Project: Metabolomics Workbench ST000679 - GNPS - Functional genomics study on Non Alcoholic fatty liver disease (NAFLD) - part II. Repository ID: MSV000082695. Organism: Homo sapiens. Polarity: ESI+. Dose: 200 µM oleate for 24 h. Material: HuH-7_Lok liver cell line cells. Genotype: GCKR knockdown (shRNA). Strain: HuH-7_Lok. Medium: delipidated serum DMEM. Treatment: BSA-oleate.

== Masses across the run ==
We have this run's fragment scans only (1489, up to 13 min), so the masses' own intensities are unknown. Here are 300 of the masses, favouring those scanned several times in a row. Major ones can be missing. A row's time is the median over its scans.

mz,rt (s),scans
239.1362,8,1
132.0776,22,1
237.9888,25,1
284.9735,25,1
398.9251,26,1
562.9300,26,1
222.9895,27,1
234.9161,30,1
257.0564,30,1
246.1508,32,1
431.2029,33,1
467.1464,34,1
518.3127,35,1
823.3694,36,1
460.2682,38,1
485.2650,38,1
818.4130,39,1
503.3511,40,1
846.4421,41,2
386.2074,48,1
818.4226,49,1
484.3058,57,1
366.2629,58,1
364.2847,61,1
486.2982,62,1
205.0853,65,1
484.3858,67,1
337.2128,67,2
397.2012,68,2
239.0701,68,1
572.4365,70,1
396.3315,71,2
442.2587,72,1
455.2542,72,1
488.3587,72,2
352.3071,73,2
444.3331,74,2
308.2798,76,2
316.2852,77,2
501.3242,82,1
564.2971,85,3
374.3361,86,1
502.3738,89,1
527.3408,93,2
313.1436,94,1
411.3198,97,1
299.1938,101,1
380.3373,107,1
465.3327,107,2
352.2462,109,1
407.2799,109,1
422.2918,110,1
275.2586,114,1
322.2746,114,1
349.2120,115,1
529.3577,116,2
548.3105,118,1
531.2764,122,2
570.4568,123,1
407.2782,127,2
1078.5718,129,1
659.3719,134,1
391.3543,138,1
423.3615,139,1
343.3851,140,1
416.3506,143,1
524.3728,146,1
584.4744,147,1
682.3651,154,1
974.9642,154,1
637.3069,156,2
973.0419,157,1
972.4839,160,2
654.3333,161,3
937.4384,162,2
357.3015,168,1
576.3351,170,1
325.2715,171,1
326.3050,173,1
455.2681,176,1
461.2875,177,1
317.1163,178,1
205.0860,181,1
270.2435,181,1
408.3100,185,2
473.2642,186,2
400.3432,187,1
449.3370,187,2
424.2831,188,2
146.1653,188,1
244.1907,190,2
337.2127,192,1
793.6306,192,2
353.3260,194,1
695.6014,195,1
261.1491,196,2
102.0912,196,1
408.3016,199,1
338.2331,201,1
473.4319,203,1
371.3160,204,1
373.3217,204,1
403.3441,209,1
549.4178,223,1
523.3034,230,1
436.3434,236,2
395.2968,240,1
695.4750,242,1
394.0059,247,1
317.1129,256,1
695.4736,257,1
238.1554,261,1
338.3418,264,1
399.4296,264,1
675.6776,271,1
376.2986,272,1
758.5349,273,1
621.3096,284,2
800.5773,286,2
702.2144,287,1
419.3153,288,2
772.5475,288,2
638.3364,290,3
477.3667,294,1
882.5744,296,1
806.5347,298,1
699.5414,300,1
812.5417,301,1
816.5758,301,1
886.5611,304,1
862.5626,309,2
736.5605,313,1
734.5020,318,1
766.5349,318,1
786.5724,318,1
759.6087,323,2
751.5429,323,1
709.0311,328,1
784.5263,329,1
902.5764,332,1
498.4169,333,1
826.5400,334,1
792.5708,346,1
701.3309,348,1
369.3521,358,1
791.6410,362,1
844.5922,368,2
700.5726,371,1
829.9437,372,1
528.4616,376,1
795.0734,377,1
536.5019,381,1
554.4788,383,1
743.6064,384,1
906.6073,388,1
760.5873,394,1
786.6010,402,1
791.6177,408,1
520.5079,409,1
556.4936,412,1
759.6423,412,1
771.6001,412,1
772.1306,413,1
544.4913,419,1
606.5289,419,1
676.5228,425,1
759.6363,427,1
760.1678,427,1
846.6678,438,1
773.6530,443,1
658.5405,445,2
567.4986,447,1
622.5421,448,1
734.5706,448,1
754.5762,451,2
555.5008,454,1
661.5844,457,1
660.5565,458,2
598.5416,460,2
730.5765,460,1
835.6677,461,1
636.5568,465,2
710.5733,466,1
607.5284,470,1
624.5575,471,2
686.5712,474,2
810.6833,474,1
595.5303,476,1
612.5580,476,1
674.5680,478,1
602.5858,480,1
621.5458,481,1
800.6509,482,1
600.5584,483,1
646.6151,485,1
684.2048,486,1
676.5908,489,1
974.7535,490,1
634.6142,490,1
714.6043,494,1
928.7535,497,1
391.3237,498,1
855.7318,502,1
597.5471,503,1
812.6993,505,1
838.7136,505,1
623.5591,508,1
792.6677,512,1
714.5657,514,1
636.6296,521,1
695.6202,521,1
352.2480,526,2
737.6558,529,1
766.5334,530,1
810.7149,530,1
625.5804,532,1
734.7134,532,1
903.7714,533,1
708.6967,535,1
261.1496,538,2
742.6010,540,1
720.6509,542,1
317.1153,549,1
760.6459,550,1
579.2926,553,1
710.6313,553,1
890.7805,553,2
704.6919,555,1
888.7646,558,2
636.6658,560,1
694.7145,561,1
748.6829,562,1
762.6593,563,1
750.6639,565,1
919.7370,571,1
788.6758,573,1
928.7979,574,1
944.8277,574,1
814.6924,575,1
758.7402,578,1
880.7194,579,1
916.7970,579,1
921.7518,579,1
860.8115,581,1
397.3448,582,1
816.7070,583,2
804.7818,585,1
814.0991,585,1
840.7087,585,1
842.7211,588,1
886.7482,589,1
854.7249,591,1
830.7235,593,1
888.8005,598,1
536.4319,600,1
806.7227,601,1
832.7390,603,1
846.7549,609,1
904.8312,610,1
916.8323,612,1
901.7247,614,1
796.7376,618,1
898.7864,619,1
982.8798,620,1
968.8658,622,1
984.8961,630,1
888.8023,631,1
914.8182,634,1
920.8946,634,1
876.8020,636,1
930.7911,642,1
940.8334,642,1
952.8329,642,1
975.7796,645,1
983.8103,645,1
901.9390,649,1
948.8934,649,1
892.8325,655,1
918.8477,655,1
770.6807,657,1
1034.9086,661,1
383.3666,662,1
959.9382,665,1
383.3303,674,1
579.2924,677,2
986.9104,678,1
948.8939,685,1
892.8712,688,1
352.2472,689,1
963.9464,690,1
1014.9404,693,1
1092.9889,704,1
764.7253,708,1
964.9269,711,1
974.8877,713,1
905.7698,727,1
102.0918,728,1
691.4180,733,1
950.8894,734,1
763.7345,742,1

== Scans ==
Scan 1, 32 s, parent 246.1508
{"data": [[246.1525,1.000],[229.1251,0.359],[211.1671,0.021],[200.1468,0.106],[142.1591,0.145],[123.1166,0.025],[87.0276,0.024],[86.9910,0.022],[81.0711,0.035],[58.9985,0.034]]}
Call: [M+H]+ of C12H23NO2S; best candidate, uncertain: 2-octyl-1,3-thiazolidine-4-carboxylic acid, CCCCCCCCC1NC(C(=O)O)CS1.
Structure candidates for C12H23NO2S [M+H]+, most likely first:
2-octyl-1,3-thiazolidine-4-carboxylic acid, CCCCCCCCC1NC(C(=O)O)CS1, p=0.69
something else, p=0.31
Peak assignments:
86.9910 C3H3OS+ (loss of C9H21NO)
123.1166 C9H15+ (loss of C3H9NO2S)
142.1591 C9H20N+ (loss of C3H4O2S)
200.1468 C11H22NS+ (loss of CH2O2)
229.1251 C12H21O2S+ (loss of NH3)
246.1525 C12H24NO2S+ (precursor)

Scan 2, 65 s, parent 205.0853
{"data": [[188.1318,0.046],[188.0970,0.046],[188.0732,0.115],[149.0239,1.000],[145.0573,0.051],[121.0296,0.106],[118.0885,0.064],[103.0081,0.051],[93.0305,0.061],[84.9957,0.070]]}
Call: [M+H-H2O]+ of C12H14O4; best candidate, uncertain: Monobutyl phthalate, CCCCOC(=O)c1ccccc1C(=O)O. This scan alone may not settle the call.
Structure candidates for C12H14O4 [M+H-H2O]+, most likely first:
Monobutyl phthalate, CCCCOC(=O)c1ccccc1C(=O)O, p=0.53
something else, p=0.47
Peak assignments:
149.0239 C8H5O3+ (loss of C4H8)

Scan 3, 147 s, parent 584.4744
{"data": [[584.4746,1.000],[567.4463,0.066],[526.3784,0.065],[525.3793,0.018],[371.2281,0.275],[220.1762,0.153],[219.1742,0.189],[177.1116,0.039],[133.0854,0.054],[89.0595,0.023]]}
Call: [M+NH4]+ of C30H62O9; probably CCCCCCCCCCCCCCOCCOCCOCCOCCOCCOCCOCCOCCO or a near isomer. Class: Organooxygen compounds.
Peak assignments:
89.0595 C4H9O2+
133.0854 C6H13O3+
177.1116 C8H17O4+
219.1742 C15H23O+
371.2281 C16H35O9+
567.4463 C30H63O9+ (loss of NH3)
584.4746 C30H66NO9+ (precursor)

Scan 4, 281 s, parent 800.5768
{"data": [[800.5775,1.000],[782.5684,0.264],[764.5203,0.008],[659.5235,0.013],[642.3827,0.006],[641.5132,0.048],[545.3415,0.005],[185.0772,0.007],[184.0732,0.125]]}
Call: Tentatively the lipid PC 36:3;O (C44H82NO9P, [M+H]+).
Peak assignments:
184.0732 C5H15NO4P+
659.5235 C41H71O6+
782.5684 C44H81NO8P+ (loss of H2O)
800.5775 C44H83NO9P+ (precursor)

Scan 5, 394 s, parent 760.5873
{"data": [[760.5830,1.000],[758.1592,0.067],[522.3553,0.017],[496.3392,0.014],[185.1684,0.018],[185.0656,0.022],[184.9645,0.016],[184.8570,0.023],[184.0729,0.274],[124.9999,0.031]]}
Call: PC 34:1, C42H82NO8P, [M+H]+; phosphatidylcholine by its class-specific fragments. Only the total of carbons and double bonds is known.
Peak assignments:
124.9999 C2H6O4P+
184.0729 C5H15NO4P+
496.3392 C24H51NO7P+
522.3553 C26H53NO7P+
760.5830 C42H83NO8P+ (precursor)

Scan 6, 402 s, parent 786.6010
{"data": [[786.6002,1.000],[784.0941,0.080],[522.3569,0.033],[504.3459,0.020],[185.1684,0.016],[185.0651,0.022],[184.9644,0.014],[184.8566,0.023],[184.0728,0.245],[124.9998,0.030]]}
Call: phosphatidylcholine; PC 36:2; C44H84NO8P; [M+H]+.
Peak assignments:
124.9998 C2H6O4P+
184.0728 C5H15NO4P+
504.3459 C26H51NO6P+
522.3569 C26H53NO7P+
786.6002 C44H85NO8P+ (precursor)

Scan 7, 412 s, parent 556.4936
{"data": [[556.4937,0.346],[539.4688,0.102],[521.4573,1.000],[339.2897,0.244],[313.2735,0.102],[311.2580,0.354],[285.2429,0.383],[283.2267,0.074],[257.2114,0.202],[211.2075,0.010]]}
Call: Fragments are those of a diacylglycerol. Mass fits DG 30:1, C33H62O5, as [M+NH4]+.
Peak assignments:
257.2114 C15H29O3+
283.2267 C17H31O3+
285.2429 C17H33O3+
311.2580 C19H35O3+
313.2735 C19H37O3+
339.2897 C21H39O3+
521.4573 C33H61O4+ (loss of H2O + NH3)
539.4688 C33H63O5+ (loss of NH3)
556.4937 C33H66NO5+ (precursor)

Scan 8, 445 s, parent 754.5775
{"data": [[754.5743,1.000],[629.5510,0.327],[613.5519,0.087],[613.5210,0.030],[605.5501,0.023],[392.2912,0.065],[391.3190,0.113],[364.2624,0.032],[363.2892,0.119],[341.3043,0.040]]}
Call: Lipid PE O-38:4 (C43H80NO7P, [M+H]+); chains and positions are not fixed.
Peak assignments:
341.3043 C21H41O3+
363.2892 C23H39O3+
391.3190 C25H43O3+
392.2912 C20H43NO4P+
605.5501 C39H73O4+ (loss of C4H8NO3P)
613.5210 C40H69O4+
613.5519 C41H73O3+ (loss of C2H8NO4P)
629.5510 C41H73O4+ (loss of C2H8NO3P)
754.5743 C43H81NO7P+ (precursor)

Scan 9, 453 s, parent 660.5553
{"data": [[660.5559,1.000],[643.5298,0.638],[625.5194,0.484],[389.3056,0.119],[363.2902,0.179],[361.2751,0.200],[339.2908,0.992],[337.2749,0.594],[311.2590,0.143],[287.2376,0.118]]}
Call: Lipid: DG 38:5 (C41H70O5, [M+NH4]+).
Peak assignments:
287.2376 C20H31O+
311.2590 C19H35O3+
337.2749 C21H37O3+
339.2908 C21H39O3+
361.2751 C23H37O3+
363.2902 C23H39O3+
389.3056 C25H41O3+
625.5194 C41H69O4+ (loss of H2O + NH3)
643.5298 C41H71O5+ (loss of NH3)
660.5559 C41H74NO5+ (precursor)

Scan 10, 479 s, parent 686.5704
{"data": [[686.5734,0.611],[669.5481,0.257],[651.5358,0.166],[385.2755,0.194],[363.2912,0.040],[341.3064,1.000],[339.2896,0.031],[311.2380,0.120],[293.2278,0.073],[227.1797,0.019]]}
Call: The fragments point to diacylglycerol: DG 18:0_22:6, C43H72O5, [M+NH4]+. Double-bond positions are not determined.
Peak assignments:
293.2278 C22H29+
311.2380 C22H31O+
341.3064 C21H41O3+
385.2755 C25H37O3+
651.5358 C43H71O4+ (loss of H2O + NH3)
669.5481 C43H73O5+ (loss of NH3)
686.5734 C43H76NO5+ (precursor)

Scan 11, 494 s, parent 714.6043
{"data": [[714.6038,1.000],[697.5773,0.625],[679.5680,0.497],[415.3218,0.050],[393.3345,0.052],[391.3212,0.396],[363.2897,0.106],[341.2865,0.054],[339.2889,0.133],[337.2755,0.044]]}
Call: Lipid: DG 42:6 (C45H76O5, [M+NH4]+). Only the total of carbons and double bonds is known.
Peak assignments:
339.2889 C21H39O3+
363.2897 C23H39O3+
391.3212 C25H43O3+
393.3345 C25H45O3+
415.3218 C27H43O3+
679.5680 C45H75O4+ (loss of H2O + NH3)
697.5773 C45H77O5+ (loss of NH3)
714.6038 C45H80NO5+ (precursor)

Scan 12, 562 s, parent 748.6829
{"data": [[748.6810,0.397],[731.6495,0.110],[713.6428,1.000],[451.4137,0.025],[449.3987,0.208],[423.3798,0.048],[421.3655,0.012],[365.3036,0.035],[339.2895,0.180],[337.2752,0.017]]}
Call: DG 18:1_26:2, C47H86O5, [M+NH4]+; diacylglycerol by its class-specific fragments. Chain lengths come from the fragments; sn-positions and double-bond positions are open.
Peak assignments:
339.2895 C21H39O3+
423.3798 C27H51O3+
449.3987 C29H53O3+
713.6428 C47H85O4+ (loss of H2O + NH3)
731.6495 C47H87O5+ (loss of NH3)
748.6810 C47H90NO5+ (precursor)

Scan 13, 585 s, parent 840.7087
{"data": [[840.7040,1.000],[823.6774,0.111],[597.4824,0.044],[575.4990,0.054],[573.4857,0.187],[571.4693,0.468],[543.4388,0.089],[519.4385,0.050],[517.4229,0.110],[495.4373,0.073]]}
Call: triacylglycerol; TG 50:6; C53H90O6; [M+NH4]+. Sum composition; the individual chains are not resolved.
Peak assignments:
495.4373 C31H59O4+
517.4229 C33H57O4+
519.4385 C33H59O4+
543.4388 C35H59O4+
571.4693 C37H63O4+
573.4857 C37H65O4+
575.4990 C37H67O4+
823.6774 C53H91O6+ (loss of NH3)
840.7040 C53H94NO6+ (precursor)

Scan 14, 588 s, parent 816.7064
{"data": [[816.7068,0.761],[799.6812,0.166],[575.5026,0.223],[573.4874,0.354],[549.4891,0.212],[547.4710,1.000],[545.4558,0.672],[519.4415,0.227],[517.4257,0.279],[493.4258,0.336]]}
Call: Level 3: TG 48:4 | C51H90O6 | [M+NH4]+.
Peak assignments:
493.4258 C31H57O4+
517.4257 C33H57O4+
519.4415 C33H59O4+
545.4558 C35H61O4+
547.4710 C35H63O4+
549.4891 C35H65O4+
573.4874 C37H65O4+
575.5026 C37H67O4+
799.6812 C51H91O6+ (loss of NH3)
816.7068 C51H94NO6+ (precursor)

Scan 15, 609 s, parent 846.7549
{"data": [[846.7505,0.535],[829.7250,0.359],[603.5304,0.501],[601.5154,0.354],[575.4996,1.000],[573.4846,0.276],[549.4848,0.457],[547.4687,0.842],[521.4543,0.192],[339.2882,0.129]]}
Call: [M+NH4]+ of TG 50:3, C53H96O6 (rule-based lipid annotation). Only the total of carbons and double bonds is known.
Peak assignments:
339.2882 C21H39O3+
521.4543 C33H61O4+
547.4687 C35H63O4+
549.4848 C35H65O4+
573.4846 C37H65O4+
575.4996 C37H67O4+
601.5154 C39H69O4+
603.5304 C39H71O4+
829.7250 C53H97O6+ (loss of NH3)
846.7505 C53H100NO6+ (precursor)

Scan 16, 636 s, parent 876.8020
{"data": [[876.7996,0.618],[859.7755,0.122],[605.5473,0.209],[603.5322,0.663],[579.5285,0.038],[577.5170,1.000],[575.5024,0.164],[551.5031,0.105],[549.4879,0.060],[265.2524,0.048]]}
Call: [M+NH4]+ of TG 52:2, C55H102O6 (rule-based lipid annotation).
Peak assignments:
265.2524 C18H33O+
549.4879 C35H65O4+
551.5031 C35H67O4+
575.5024 C37H67O4+
577.5170 C37H69O4+
603.5322 C39H71O4+
605.5473 C39H73O4+
859.7755 C55H103O6+ (loss of NH3)
876.7996 C55H106NO6+ (precursor)

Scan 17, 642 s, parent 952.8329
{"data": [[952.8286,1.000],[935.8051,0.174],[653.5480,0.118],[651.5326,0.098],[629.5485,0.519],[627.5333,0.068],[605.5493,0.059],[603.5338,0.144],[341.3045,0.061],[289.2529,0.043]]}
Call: triacylglycerol; TG 58:6; C61H106O6; [M+NH4]+.
Peak assignments:
289.2529 C20H33O+
341.3045 C21H41O3+
603.5338 C39H71O4+
605.5493 C39H73O4+
627.5333 C41H71O4+
629.5485 C41H73O4+
651.5326 C43H71O4+
653.5480 C43H73O4+
935.8051 C61H107O6+ (loss of NH3)
952.8286 C61H110NO6+ (precursor)

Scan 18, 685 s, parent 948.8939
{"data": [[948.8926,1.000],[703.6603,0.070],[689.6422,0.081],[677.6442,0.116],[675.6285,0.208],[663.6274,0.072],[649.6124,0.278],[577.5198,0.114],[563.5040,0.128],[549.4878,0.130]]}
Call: Level 3: TG 57:1 | C60H114O6 | [M+NH4]+. Only the total of carbons and double bonds is known.
Peak assignments:
549.4878 C35H65O4+
563.5040 C36H67O4+
577.5198 C37H69O4+
649.6124 C42H81O4+
663.6274 C43H83O4+
675.6285 C44H83O4+
677.6442 C44H85O4+
689.6422 C45H85O4+
703.6603 C46H87O4+
948.8926 C60H118NO6+ (precursor)

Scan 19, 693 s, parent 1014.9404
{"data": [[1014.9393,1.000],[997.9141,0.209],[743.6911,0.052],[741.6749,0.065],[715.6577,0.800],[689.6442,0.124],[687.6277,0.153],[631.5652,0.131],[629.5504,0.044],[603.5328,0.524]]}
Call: Level 3: TG 62:3 | C65H120O6 | [M+NH4]+. Sum composition; the individual chains are not resolved.
Peak assignments:
603.5328 C39H71O4+
629.5504 C41H73O4+
631.5652 C41H75O4+
687.6277 C45H83O4+
689.6442 C45H85O4+
715.6577 C47H87O4+
741.6749 C49H89O4+
743.6911 C49H91O4+
997.9141 C65H121O6+ (loss of NH3)
1014.9393 C65H124NO6+ (precursor)

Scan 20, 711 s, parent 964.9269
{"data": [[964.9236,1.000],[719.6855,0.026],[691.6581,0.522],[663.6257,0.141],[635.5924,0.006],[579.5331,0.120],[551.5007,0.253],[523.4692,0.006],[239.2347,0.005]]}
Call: triacylglycerol; TG 58:0; C61H118O6; [M+NH4]+. Sum composition; the individual chains are not resolved.
Peak assignments:
551.5007 C35H67O4+
579.5331 C37H71O4+
663.6257 C43H83O4+
691.6581 C45H87O4+
719.6855 C47H91O4+
964.9236 C61H122NO6+ (precursor)

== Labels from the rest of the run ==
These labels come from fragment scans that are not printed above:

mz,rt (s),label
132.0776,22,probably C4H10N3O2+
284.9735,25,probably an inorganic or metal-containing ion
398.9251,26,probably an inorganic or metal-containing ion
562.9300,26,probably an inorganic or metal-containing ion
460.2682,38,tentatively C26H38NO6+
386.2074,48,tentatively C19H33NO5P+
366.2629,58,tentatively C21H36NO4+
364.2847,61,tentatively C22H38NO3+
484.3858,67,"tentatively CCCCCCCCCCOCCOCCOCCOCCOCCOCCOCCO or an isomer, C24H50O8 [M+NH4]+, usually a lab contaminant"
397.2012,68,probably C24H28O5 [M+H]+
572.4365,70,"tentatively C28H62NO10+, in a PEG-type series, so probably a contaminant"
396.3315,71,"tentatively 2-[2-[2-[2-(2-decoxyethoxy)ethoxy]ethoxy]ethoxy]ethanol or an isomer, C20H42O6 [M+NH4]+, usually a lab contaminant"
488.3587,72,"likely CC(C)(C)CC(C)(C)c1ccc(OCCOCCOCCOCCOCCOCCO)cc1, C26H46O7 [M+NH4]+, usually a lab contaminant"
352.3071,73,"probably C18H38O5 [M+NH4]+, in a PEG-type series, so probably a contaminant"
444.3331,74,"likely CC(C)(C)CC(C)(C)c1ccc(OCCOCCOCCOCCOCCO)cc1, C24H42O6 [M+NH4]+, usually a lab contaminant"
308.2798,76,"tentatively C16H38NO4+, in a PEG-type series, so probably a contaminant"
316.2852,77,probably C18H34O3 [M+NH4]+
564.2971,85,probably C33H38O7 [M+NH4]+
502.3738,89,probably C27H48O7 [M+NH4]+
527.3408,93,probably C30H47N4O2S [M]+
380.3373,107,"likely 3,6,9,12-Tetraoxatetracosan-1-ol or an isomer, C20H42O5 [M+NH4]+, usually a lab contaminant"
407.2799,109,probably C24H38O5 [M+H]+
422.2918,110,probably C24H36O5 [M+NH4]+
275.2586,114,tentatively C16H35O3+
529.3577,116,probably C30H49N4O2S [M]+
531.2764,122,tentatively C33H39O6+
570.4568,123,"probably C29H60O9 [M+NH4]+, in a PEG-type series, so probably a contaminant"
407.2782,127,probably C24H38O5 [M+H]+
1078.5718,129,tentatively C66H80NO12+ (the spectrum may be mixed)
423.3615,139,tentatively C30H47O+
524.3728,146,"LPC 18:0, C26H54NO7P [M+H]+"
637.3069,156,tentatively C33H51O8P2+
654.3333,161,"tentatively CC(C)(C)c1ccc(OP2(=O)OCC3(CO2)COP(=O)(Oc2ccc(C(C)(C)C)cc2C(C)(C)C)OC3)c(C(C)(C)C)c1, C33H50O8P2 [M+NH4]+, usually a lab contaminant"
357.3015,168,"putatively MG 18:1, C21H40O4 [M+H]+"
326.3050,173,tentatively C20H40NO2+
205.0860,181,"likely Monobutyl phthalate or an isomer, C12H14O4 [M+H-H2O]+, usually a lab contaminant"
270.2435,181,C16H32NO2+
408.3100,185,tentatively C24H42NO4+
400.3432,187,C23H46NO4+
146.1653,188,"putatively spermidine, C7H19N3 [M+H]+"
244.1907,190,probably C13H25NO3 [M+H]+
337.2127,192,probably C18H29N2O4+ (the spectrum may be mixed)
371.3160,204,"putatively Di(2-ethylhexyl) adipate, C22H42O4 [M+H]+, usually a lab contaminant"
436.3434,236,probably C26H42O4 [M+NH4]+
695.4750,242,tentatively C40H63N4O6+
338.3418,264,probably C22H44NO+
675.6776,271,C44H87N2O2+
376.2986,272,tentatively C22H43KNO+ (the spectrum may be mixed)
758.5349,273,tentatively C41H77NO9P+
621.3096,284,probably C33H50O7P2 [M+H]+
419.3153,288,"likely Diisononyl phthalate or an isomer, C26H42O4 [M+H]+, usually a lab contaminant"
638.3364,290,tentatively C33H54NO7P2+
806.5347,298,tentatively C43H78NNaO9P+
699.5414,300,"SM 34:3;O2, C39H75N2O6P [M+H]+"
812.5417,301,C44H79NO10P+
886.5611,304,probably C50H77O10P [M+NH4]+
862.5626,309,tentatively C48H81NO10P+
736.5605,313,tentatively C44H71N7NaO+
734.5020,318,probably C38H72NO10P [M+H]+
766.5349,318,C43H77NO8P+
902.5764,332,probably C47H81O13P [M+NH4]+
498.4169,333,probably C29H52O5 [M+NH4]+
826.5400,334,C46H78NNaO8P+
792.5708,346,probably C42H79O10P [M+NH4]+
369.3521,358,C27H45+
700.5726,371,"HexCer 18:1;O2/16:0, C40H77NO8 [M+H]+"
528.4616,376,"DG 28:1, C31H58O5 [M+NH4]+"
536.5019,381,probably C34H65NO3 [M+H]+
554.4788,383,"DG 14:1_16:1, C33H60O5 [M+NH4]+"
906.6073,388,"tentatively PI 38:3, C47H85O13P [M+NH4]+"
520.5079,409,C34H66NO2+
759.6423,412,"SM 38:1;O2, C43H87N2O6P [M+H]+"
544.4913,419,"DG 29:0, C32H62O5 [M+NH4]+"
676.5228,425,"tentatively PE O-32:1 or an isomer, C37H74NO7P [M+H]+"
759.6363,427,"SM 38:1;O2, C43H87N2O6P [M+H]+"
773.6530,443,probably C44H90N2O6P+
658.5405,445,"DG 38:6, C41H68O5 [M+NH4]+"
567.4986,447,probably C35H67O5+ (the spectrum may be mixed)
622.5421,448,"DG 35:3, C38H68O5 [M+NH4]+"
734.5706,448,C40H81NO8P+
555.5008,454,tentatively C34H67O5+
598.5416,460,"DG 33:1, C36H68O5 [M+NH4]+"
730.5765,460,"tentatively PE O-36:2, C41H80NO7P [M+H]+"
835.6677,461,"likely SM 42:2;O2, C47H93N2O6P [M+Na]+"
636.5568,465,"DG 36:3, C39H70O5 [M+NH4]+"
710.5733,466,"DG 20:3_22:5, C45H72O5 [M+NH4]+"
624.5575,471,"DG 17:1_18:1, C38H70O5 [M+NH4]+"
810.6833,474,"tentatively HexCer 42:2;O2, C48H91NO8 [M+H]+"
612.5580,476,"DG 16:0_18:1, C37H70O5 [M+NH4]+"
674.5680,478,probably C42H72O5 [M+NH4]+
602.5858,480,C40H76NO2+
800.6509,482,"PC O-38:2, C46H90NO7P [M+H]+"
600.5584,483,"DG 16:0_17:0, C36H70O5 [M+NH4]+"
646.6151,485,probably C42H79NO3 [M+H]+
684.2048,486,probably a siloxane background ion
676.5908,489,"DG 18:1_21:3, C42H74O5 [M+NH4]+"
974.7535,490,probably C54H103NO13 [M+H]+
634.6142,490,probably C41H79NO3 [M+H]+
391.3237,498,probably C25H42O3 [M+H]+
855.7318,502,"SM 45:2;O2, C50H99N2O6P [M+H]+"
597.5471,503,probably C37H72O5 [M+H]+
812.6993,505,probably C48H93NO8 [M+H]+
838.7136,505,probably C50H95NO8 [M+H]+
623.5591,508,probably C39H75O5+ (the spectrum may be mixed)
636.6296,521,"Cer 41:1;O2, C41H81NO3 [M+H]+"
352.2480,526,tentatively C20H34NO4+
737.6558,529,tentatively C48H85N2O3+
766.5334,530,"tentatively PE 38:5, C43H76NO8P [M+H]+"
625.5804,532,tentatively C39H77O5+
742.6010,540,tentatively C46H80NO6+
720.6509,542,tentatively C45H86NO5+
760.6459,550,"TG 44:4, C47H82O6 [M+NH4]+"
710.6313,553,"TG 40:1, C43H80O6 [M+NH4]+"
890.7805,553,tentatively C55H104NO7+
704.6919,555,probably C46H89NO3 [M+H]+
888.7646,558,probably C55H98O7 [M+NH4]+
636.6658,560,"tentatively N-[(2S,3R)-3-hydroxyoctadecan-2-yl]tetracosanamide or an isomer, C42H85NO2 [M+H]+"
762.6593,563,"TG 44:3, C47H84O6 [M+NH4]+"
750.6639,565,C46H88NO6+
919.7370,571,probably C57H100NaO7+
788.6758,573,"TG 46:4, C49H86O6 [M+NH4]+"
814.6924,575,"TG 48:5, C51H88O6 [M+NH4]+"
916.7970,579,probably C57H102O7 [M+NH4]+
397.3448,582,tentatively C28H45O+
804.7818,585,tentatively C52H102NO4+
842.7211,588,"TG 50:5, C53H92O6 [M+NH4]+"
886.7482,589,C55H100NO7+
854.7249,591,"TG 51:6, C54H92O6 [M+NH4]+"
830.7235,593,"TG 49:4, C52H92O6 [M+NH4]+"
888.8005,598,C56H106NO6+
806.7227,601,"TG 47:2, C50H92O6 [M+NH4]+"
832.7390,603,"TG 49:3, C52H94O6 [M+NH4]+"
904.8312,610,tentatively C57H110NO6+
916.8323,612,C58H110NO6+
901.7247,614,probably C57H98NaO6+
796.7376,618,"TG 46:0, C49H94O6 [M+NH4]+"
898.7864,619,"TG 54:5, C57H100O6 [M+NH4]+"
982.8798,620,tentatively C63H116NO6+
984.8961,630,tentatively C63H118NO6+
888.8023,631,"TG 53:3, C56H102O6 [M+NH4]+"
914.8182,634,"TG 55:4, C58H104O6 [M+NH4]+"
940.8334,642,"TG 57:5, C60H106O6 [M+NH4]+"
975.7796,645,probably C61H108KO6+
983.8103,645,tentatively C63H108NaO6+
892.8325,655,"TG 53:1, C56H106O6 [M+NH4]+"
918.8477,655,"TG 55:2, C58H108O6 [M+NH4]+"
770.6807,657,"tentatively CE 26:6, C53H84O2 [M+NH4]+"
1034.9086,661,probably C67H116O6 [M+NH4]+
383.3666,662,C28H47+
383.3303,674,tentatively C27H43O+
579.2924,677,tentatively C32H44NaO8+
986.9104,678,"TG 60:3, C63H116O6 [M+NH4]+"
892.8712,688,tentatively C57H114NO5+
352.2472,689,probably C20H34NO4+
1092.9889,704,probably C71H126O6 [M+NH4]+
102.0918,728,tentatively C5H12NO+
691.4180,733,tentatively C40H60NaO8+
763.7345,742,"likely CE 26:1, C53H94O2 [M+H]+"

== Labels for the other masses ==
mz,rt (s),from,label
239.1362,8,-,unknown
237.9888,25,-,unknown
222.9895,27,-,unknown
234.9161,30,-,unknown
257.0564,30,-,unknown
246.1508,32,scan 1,"tentatively 2-octyl-1,3-thiazolidine-4-carboxylic acid, C12H23NO2S [M+H]+"
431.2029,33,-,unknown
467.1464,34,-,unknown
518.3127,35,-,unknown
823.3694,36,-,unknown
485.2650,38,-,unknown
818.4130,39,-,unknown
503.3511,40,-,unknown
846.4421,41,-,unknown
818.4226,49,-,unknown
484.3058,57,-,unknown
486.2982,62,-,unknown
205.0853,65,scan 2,"tentatively Monobutyl phthalate, C12H14O4 [M+H-H2O]+, usually a lab contaminant"
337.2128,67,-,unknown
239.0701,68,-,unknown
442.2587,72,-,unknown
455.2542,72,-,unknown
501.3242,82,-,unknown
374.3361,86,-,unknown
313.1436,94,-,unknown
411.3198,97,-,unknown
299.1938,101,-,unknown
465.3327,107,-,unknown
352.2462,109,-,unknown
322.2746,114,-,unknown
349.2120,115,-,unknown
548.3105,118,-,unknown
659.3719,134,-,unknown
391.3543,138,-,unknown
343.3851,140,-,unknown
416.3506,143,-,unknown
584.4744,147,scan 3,"likely CCCCCCCCCCCCCCOCCOCCOCCOCCOCCOCCOCCOCCO or an isomer, C30H62O9 [M+NH4]+, usually a lab contaminant"
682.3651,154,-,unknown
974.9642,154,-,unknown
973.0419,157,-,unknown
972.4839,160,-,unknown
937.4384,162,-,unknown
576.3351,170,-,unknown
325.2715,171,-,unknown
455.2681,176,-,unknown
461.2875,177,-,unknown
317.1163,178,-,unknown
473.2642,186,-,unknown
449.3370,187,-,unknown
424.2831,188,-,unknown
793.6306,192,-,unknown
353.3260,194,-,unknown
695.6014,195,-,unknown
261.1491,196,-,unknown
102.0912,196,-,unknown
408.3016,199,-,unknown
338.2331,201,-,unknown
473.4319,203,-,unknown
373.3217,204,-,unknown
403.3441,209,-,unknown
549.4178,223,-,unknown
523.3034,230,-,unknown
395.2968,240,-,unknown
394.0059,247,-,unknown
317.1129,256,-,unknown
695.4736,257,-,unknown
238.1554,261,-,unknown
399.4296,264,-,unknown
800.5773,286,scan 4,"tentatively PC 36:3;O, C44H82NO9P [M+H]+"
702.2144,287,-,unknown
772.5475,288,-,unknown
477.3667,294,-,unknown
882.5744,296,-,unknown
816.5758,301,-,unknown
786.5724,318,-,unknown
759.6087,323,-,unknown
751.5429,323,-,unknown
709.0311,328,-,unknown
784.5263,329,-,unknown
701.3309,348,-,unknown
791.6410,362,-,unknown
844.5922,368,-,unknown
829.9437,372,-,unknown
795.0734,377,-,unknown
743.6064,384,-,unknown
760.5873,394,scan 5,"PC 34:1, C42H82NO8P [M+H]+"
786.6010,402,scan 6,"PC 36:2, C44H84NO8P [M+H]+"
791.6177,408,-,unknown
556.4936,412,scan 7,"DG 30:1, C33H62O5 [M+NH4]+"
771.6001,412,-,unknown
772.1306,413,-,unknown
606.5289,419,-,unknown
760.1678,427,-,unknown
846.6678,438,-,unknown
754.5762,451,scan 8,"PE O-38:4, C43H80NO7P [M+H]+"
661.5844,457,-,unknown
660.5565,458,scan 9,"DG 38:5, C41H70O5 [M+NH4]+"
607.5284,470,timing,probably [M+H]+ of the molecule that gives 624.5575 (DG 17:1_18:1)
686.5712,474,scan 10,"DG 18:0_22:6, C43H72O5 [M+NH4]+"
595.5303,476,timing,probably [M+H]+ of the molecule that gives 612.5580 (DG 16:0_18:1)
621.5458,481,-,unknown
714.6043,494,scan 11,"DG 42:6, C45H76O5 [M+NH4]+"
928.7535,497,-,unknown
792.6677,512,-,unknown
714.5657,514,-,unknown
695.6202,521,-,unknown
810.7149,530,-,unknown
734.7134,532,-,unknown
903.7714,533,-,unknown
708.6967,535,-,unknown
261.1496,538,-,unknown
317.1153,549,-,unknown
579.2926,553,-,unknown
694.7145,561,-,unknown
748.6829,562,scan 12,"DG 18:1_26:2, C47H86O5 [M+NH4]+"
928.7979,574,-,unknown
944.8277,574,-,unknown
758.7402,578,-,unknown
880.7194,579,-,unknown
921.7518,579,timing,probably [M+Na]+ of the molecule that gives 916.7970 (C57H102O7)
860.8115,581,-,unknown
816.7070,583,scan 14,"TG 48:4, C51H90O6 [M+NH4]+"
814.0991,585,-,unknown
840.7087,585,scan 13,"TG 50:6, C53H90O6 [M+NH4]+"
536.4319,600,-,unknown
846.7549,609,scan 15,"TG 50:3, C53H96O6 [M+NH4]+"
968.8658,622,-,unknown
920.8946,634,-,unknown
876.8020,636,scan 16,"TG 52:2, C55H102O6 [M+NH4]+"
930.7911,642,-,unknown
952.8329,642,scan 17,"TG 58:6, C61H106O6 [M+NH4]+"
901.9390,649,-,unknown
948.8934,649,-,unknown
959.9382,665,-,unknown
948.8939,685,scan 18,"TG 57:1, C60H114O6 [M+NH4]+"
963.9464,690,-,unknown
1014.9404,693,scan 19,"TG 62:3, C65H120O6 [M+NH4]+"
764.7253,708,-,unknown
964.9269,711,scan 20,"TG 58:0, C61H118O6 [M+NH4]+"
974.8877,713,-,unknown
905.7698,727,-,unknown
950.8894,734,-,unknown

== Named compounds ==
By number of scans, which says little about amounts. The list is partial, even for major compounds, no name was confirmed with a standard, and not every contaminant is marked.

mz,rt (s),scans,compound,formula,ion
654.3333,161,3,"tentatively CC(C)(C)c1ccc(OP2(=O)OCC3(CO2)COP(=O)(Oc2ccc(C(C)(C)C)cc2C(C)(C)C)OC3)c(C(C)(C)C)c1, usually a lab contaminant",C33H50O8P2,[M+NH4]+
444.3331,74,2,"likely CC(C)(C)CC(C)(C)c1ccc(OCCOCCOCCOCCOCCO)cc1, usually a lab contaminant",C24H42O6,[M+NH4]+
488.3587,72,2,"likely CC(C)(C)CC(C)(C)c1ccc(OCCOCCOCCOCCOCCOCCO)cc1, usually a lab contaminant",C26H46O7,[M+NH4]+
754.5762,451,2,PE O-38:4,C43H80NO7P,[M+H]+
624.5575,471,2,DG 17:1_18:1,C38H70O5,[M+NH4]+
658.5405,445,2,DG 38:6,C41H68O5,[M+NH4]+
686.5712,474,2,DG 18:0_22:6,C43H72O5,[M+NH4]+
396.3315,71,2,"tentatively 2-[2-[2-[2-(2-decoxyethoxy)ethoxy]ethoxy]ethoxy]ethanol or an isomer, usually a lab contaminant",C20H42O6,[M+NH4]+
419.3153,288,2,"likely Diisononyl phthalate or an isomer, usually a lab contaminant",C26H42O4,[M+H]+
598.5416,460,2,DG 33:1,C36H68O5,[M+NH4]+
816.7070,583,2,TG 48:4,C51H90O6,[M+NH4]+
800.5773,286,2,tentatively PC 36:3;O,C44H82NO9P,[M+H]+
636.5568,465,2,DG 36:3,C39H70O5,[M+NH4]+
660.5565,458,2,DG 38:5,C41H70O5,[M+NH4]+
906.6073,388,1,tentatively PI 38:3,C47H85O13P,[M+NH4]+
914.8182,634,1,TG 55:4,C58H104O6,[M+NH4]+
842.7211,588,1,TG 50:5,C53H92O6,[M+NH4]+
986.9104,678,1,TG 60:3,C63H116O6,[M+NH4]+
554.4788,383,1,DG 14:1_16:1,C33H60O5,[M+NH4]+
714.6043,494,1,DG 42:6,C45H76O5,[M+NH4]+
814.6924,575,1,TG 48:5,C51H88O6,[M+NH4]+
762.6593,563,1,TG 44:3,C47H84O6,[M+NH4]+
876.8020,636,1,TG 52:2,C55H102O6,[M+NH4]+
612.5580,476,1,DG 16:0_18:1,C37H70O5,[M+NH4]+
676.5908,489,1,DG 18:1_21:3,C42H74O5,[M+NH4]+
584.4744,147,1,"likely CCCCCCCCCCCCCCOCCOCCOCCOCCOCCOCCOCCOCCO or an isomer, usually a lab contaminant",C30H62O9,[M+NH4]+
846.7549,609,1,TG 50:3,C53H96O6,[M+NH4]+
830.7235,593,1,TG 49:4,C52H92O6,[M+NH4]+
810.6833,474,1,tentatively HexCer 42:2;O2,C48H91NO8,[M+H]+
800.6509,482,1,PC O-38:2,C46H90NO7P,[M+H]+
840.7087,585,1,TG 50:6,C53H90O6,[M+NH4]+
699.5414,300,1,SM 34:3;O2,C39H75N2O6P,[M+H]+
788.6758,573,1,TG 46:4,C49H86O6,[M+NH4]+
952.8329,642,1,TG 58:6,C61H106O6,[M+NH4]+
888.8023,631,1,TG 53:3,C56H102O6,[M+NH4]+
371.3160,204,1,"putatively Di(2-ethylhexyl) adipate, usually a lab contaminant",C22H42O4,[M+H]+
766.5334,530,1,tentatively PE 38:5,C43H76NO8P,[M+H]+
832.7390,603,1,TG 49:3,C52H94O6,[M+NH4]+
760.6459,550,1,TG 44:4,C47H82O6,[M+NH4]+
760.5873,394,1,PC 34:1,C42H82NO8P,[M+H]+
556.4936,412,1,DG 30:1,C33H62O5,[M+NH4]+
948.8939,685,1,TG 57:1,C60H114O6,[M+NH4]+
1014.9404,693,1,TG 62:3,C65H120O6,[M+NH4]+
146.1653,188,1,putatively spermidine,C7H19N3,[M+H]+
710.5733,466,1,DG 20:3_22:5,C45H72O5,[M+NH4]+
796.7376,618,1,TG 46:0,C49H94O6,[M+NH4]+
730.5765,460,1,tentatively PE O-36:2,C41H80NO7P,[M+H]+
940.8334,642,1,TG 57:5,C60H106O6,[M+NH4]+
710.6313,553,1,TG 40:1,C43H80O6,[M+NH4]+
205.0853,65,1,"tentatively Monobutyl phthalate, usually a lab contaminant",C12H14O4,[M+H-H2O]+
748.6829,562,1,DG 18:1_26:2,C47H86O5,[M+NH4]+
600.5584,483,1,DG 16:0_17:0,C36H70O5,[M+NH4]+
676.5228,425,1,tentatively PE O-32:1 or an isomer,C37H74NO7P,[M+H]+
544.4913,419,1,DG 29:0,C32H62O5,[M+NH4]+
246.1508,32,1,"tentatively 2-octyl-1,3-thiazolidine-4-carboxylic acid",C12H23NO2S,[M+H]+
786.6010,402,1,PC 36:2,C44H84NO8P,[M+H]+
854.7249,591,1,TG 51:6,C54H92O6,[M+NH4]+
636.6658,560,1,"tentatively N-[(2S,3R)-3-hydroxyoctadecan-2-yl]tetracosanamide or an isomer",C42H85NO2,[M+H]+
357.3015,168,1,putatively MG 18:1,C21H40O4,[M+H]+
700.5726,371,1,HexCer 18:1;O2/16:0,C40H77NO8,[M+H]+
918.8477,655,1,TG 55:2,C58H108O6,[M+NH4]+
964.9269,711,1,TG 58:0,C61H118O6,[M+NH4]+
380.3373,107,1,"likely 3,6,9,12-Tetraoxatetracosan-1-ol or an isomer, usually a lab contaminant",C20H42O5,[M+NH4]+
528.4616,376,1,DG 28:1,C31H58O5,[M+NH4]+
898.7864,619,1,TG 54:5,C57H100O6,[M+NH4]+
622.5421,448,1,DG 35:3,C38H68O5,[M+NH4]+
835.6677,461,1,likely SM 42:2;O2,C47H93N2O6P,[M+Na]+
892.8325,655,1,TG 53:1,C56H106O6,[M+NH4]+
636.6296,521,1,Cer 41:1;O2,C41H81NO3,[M+H]+
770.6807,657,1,tentatively CE 26:6,C53H84O2,[M+NH4]+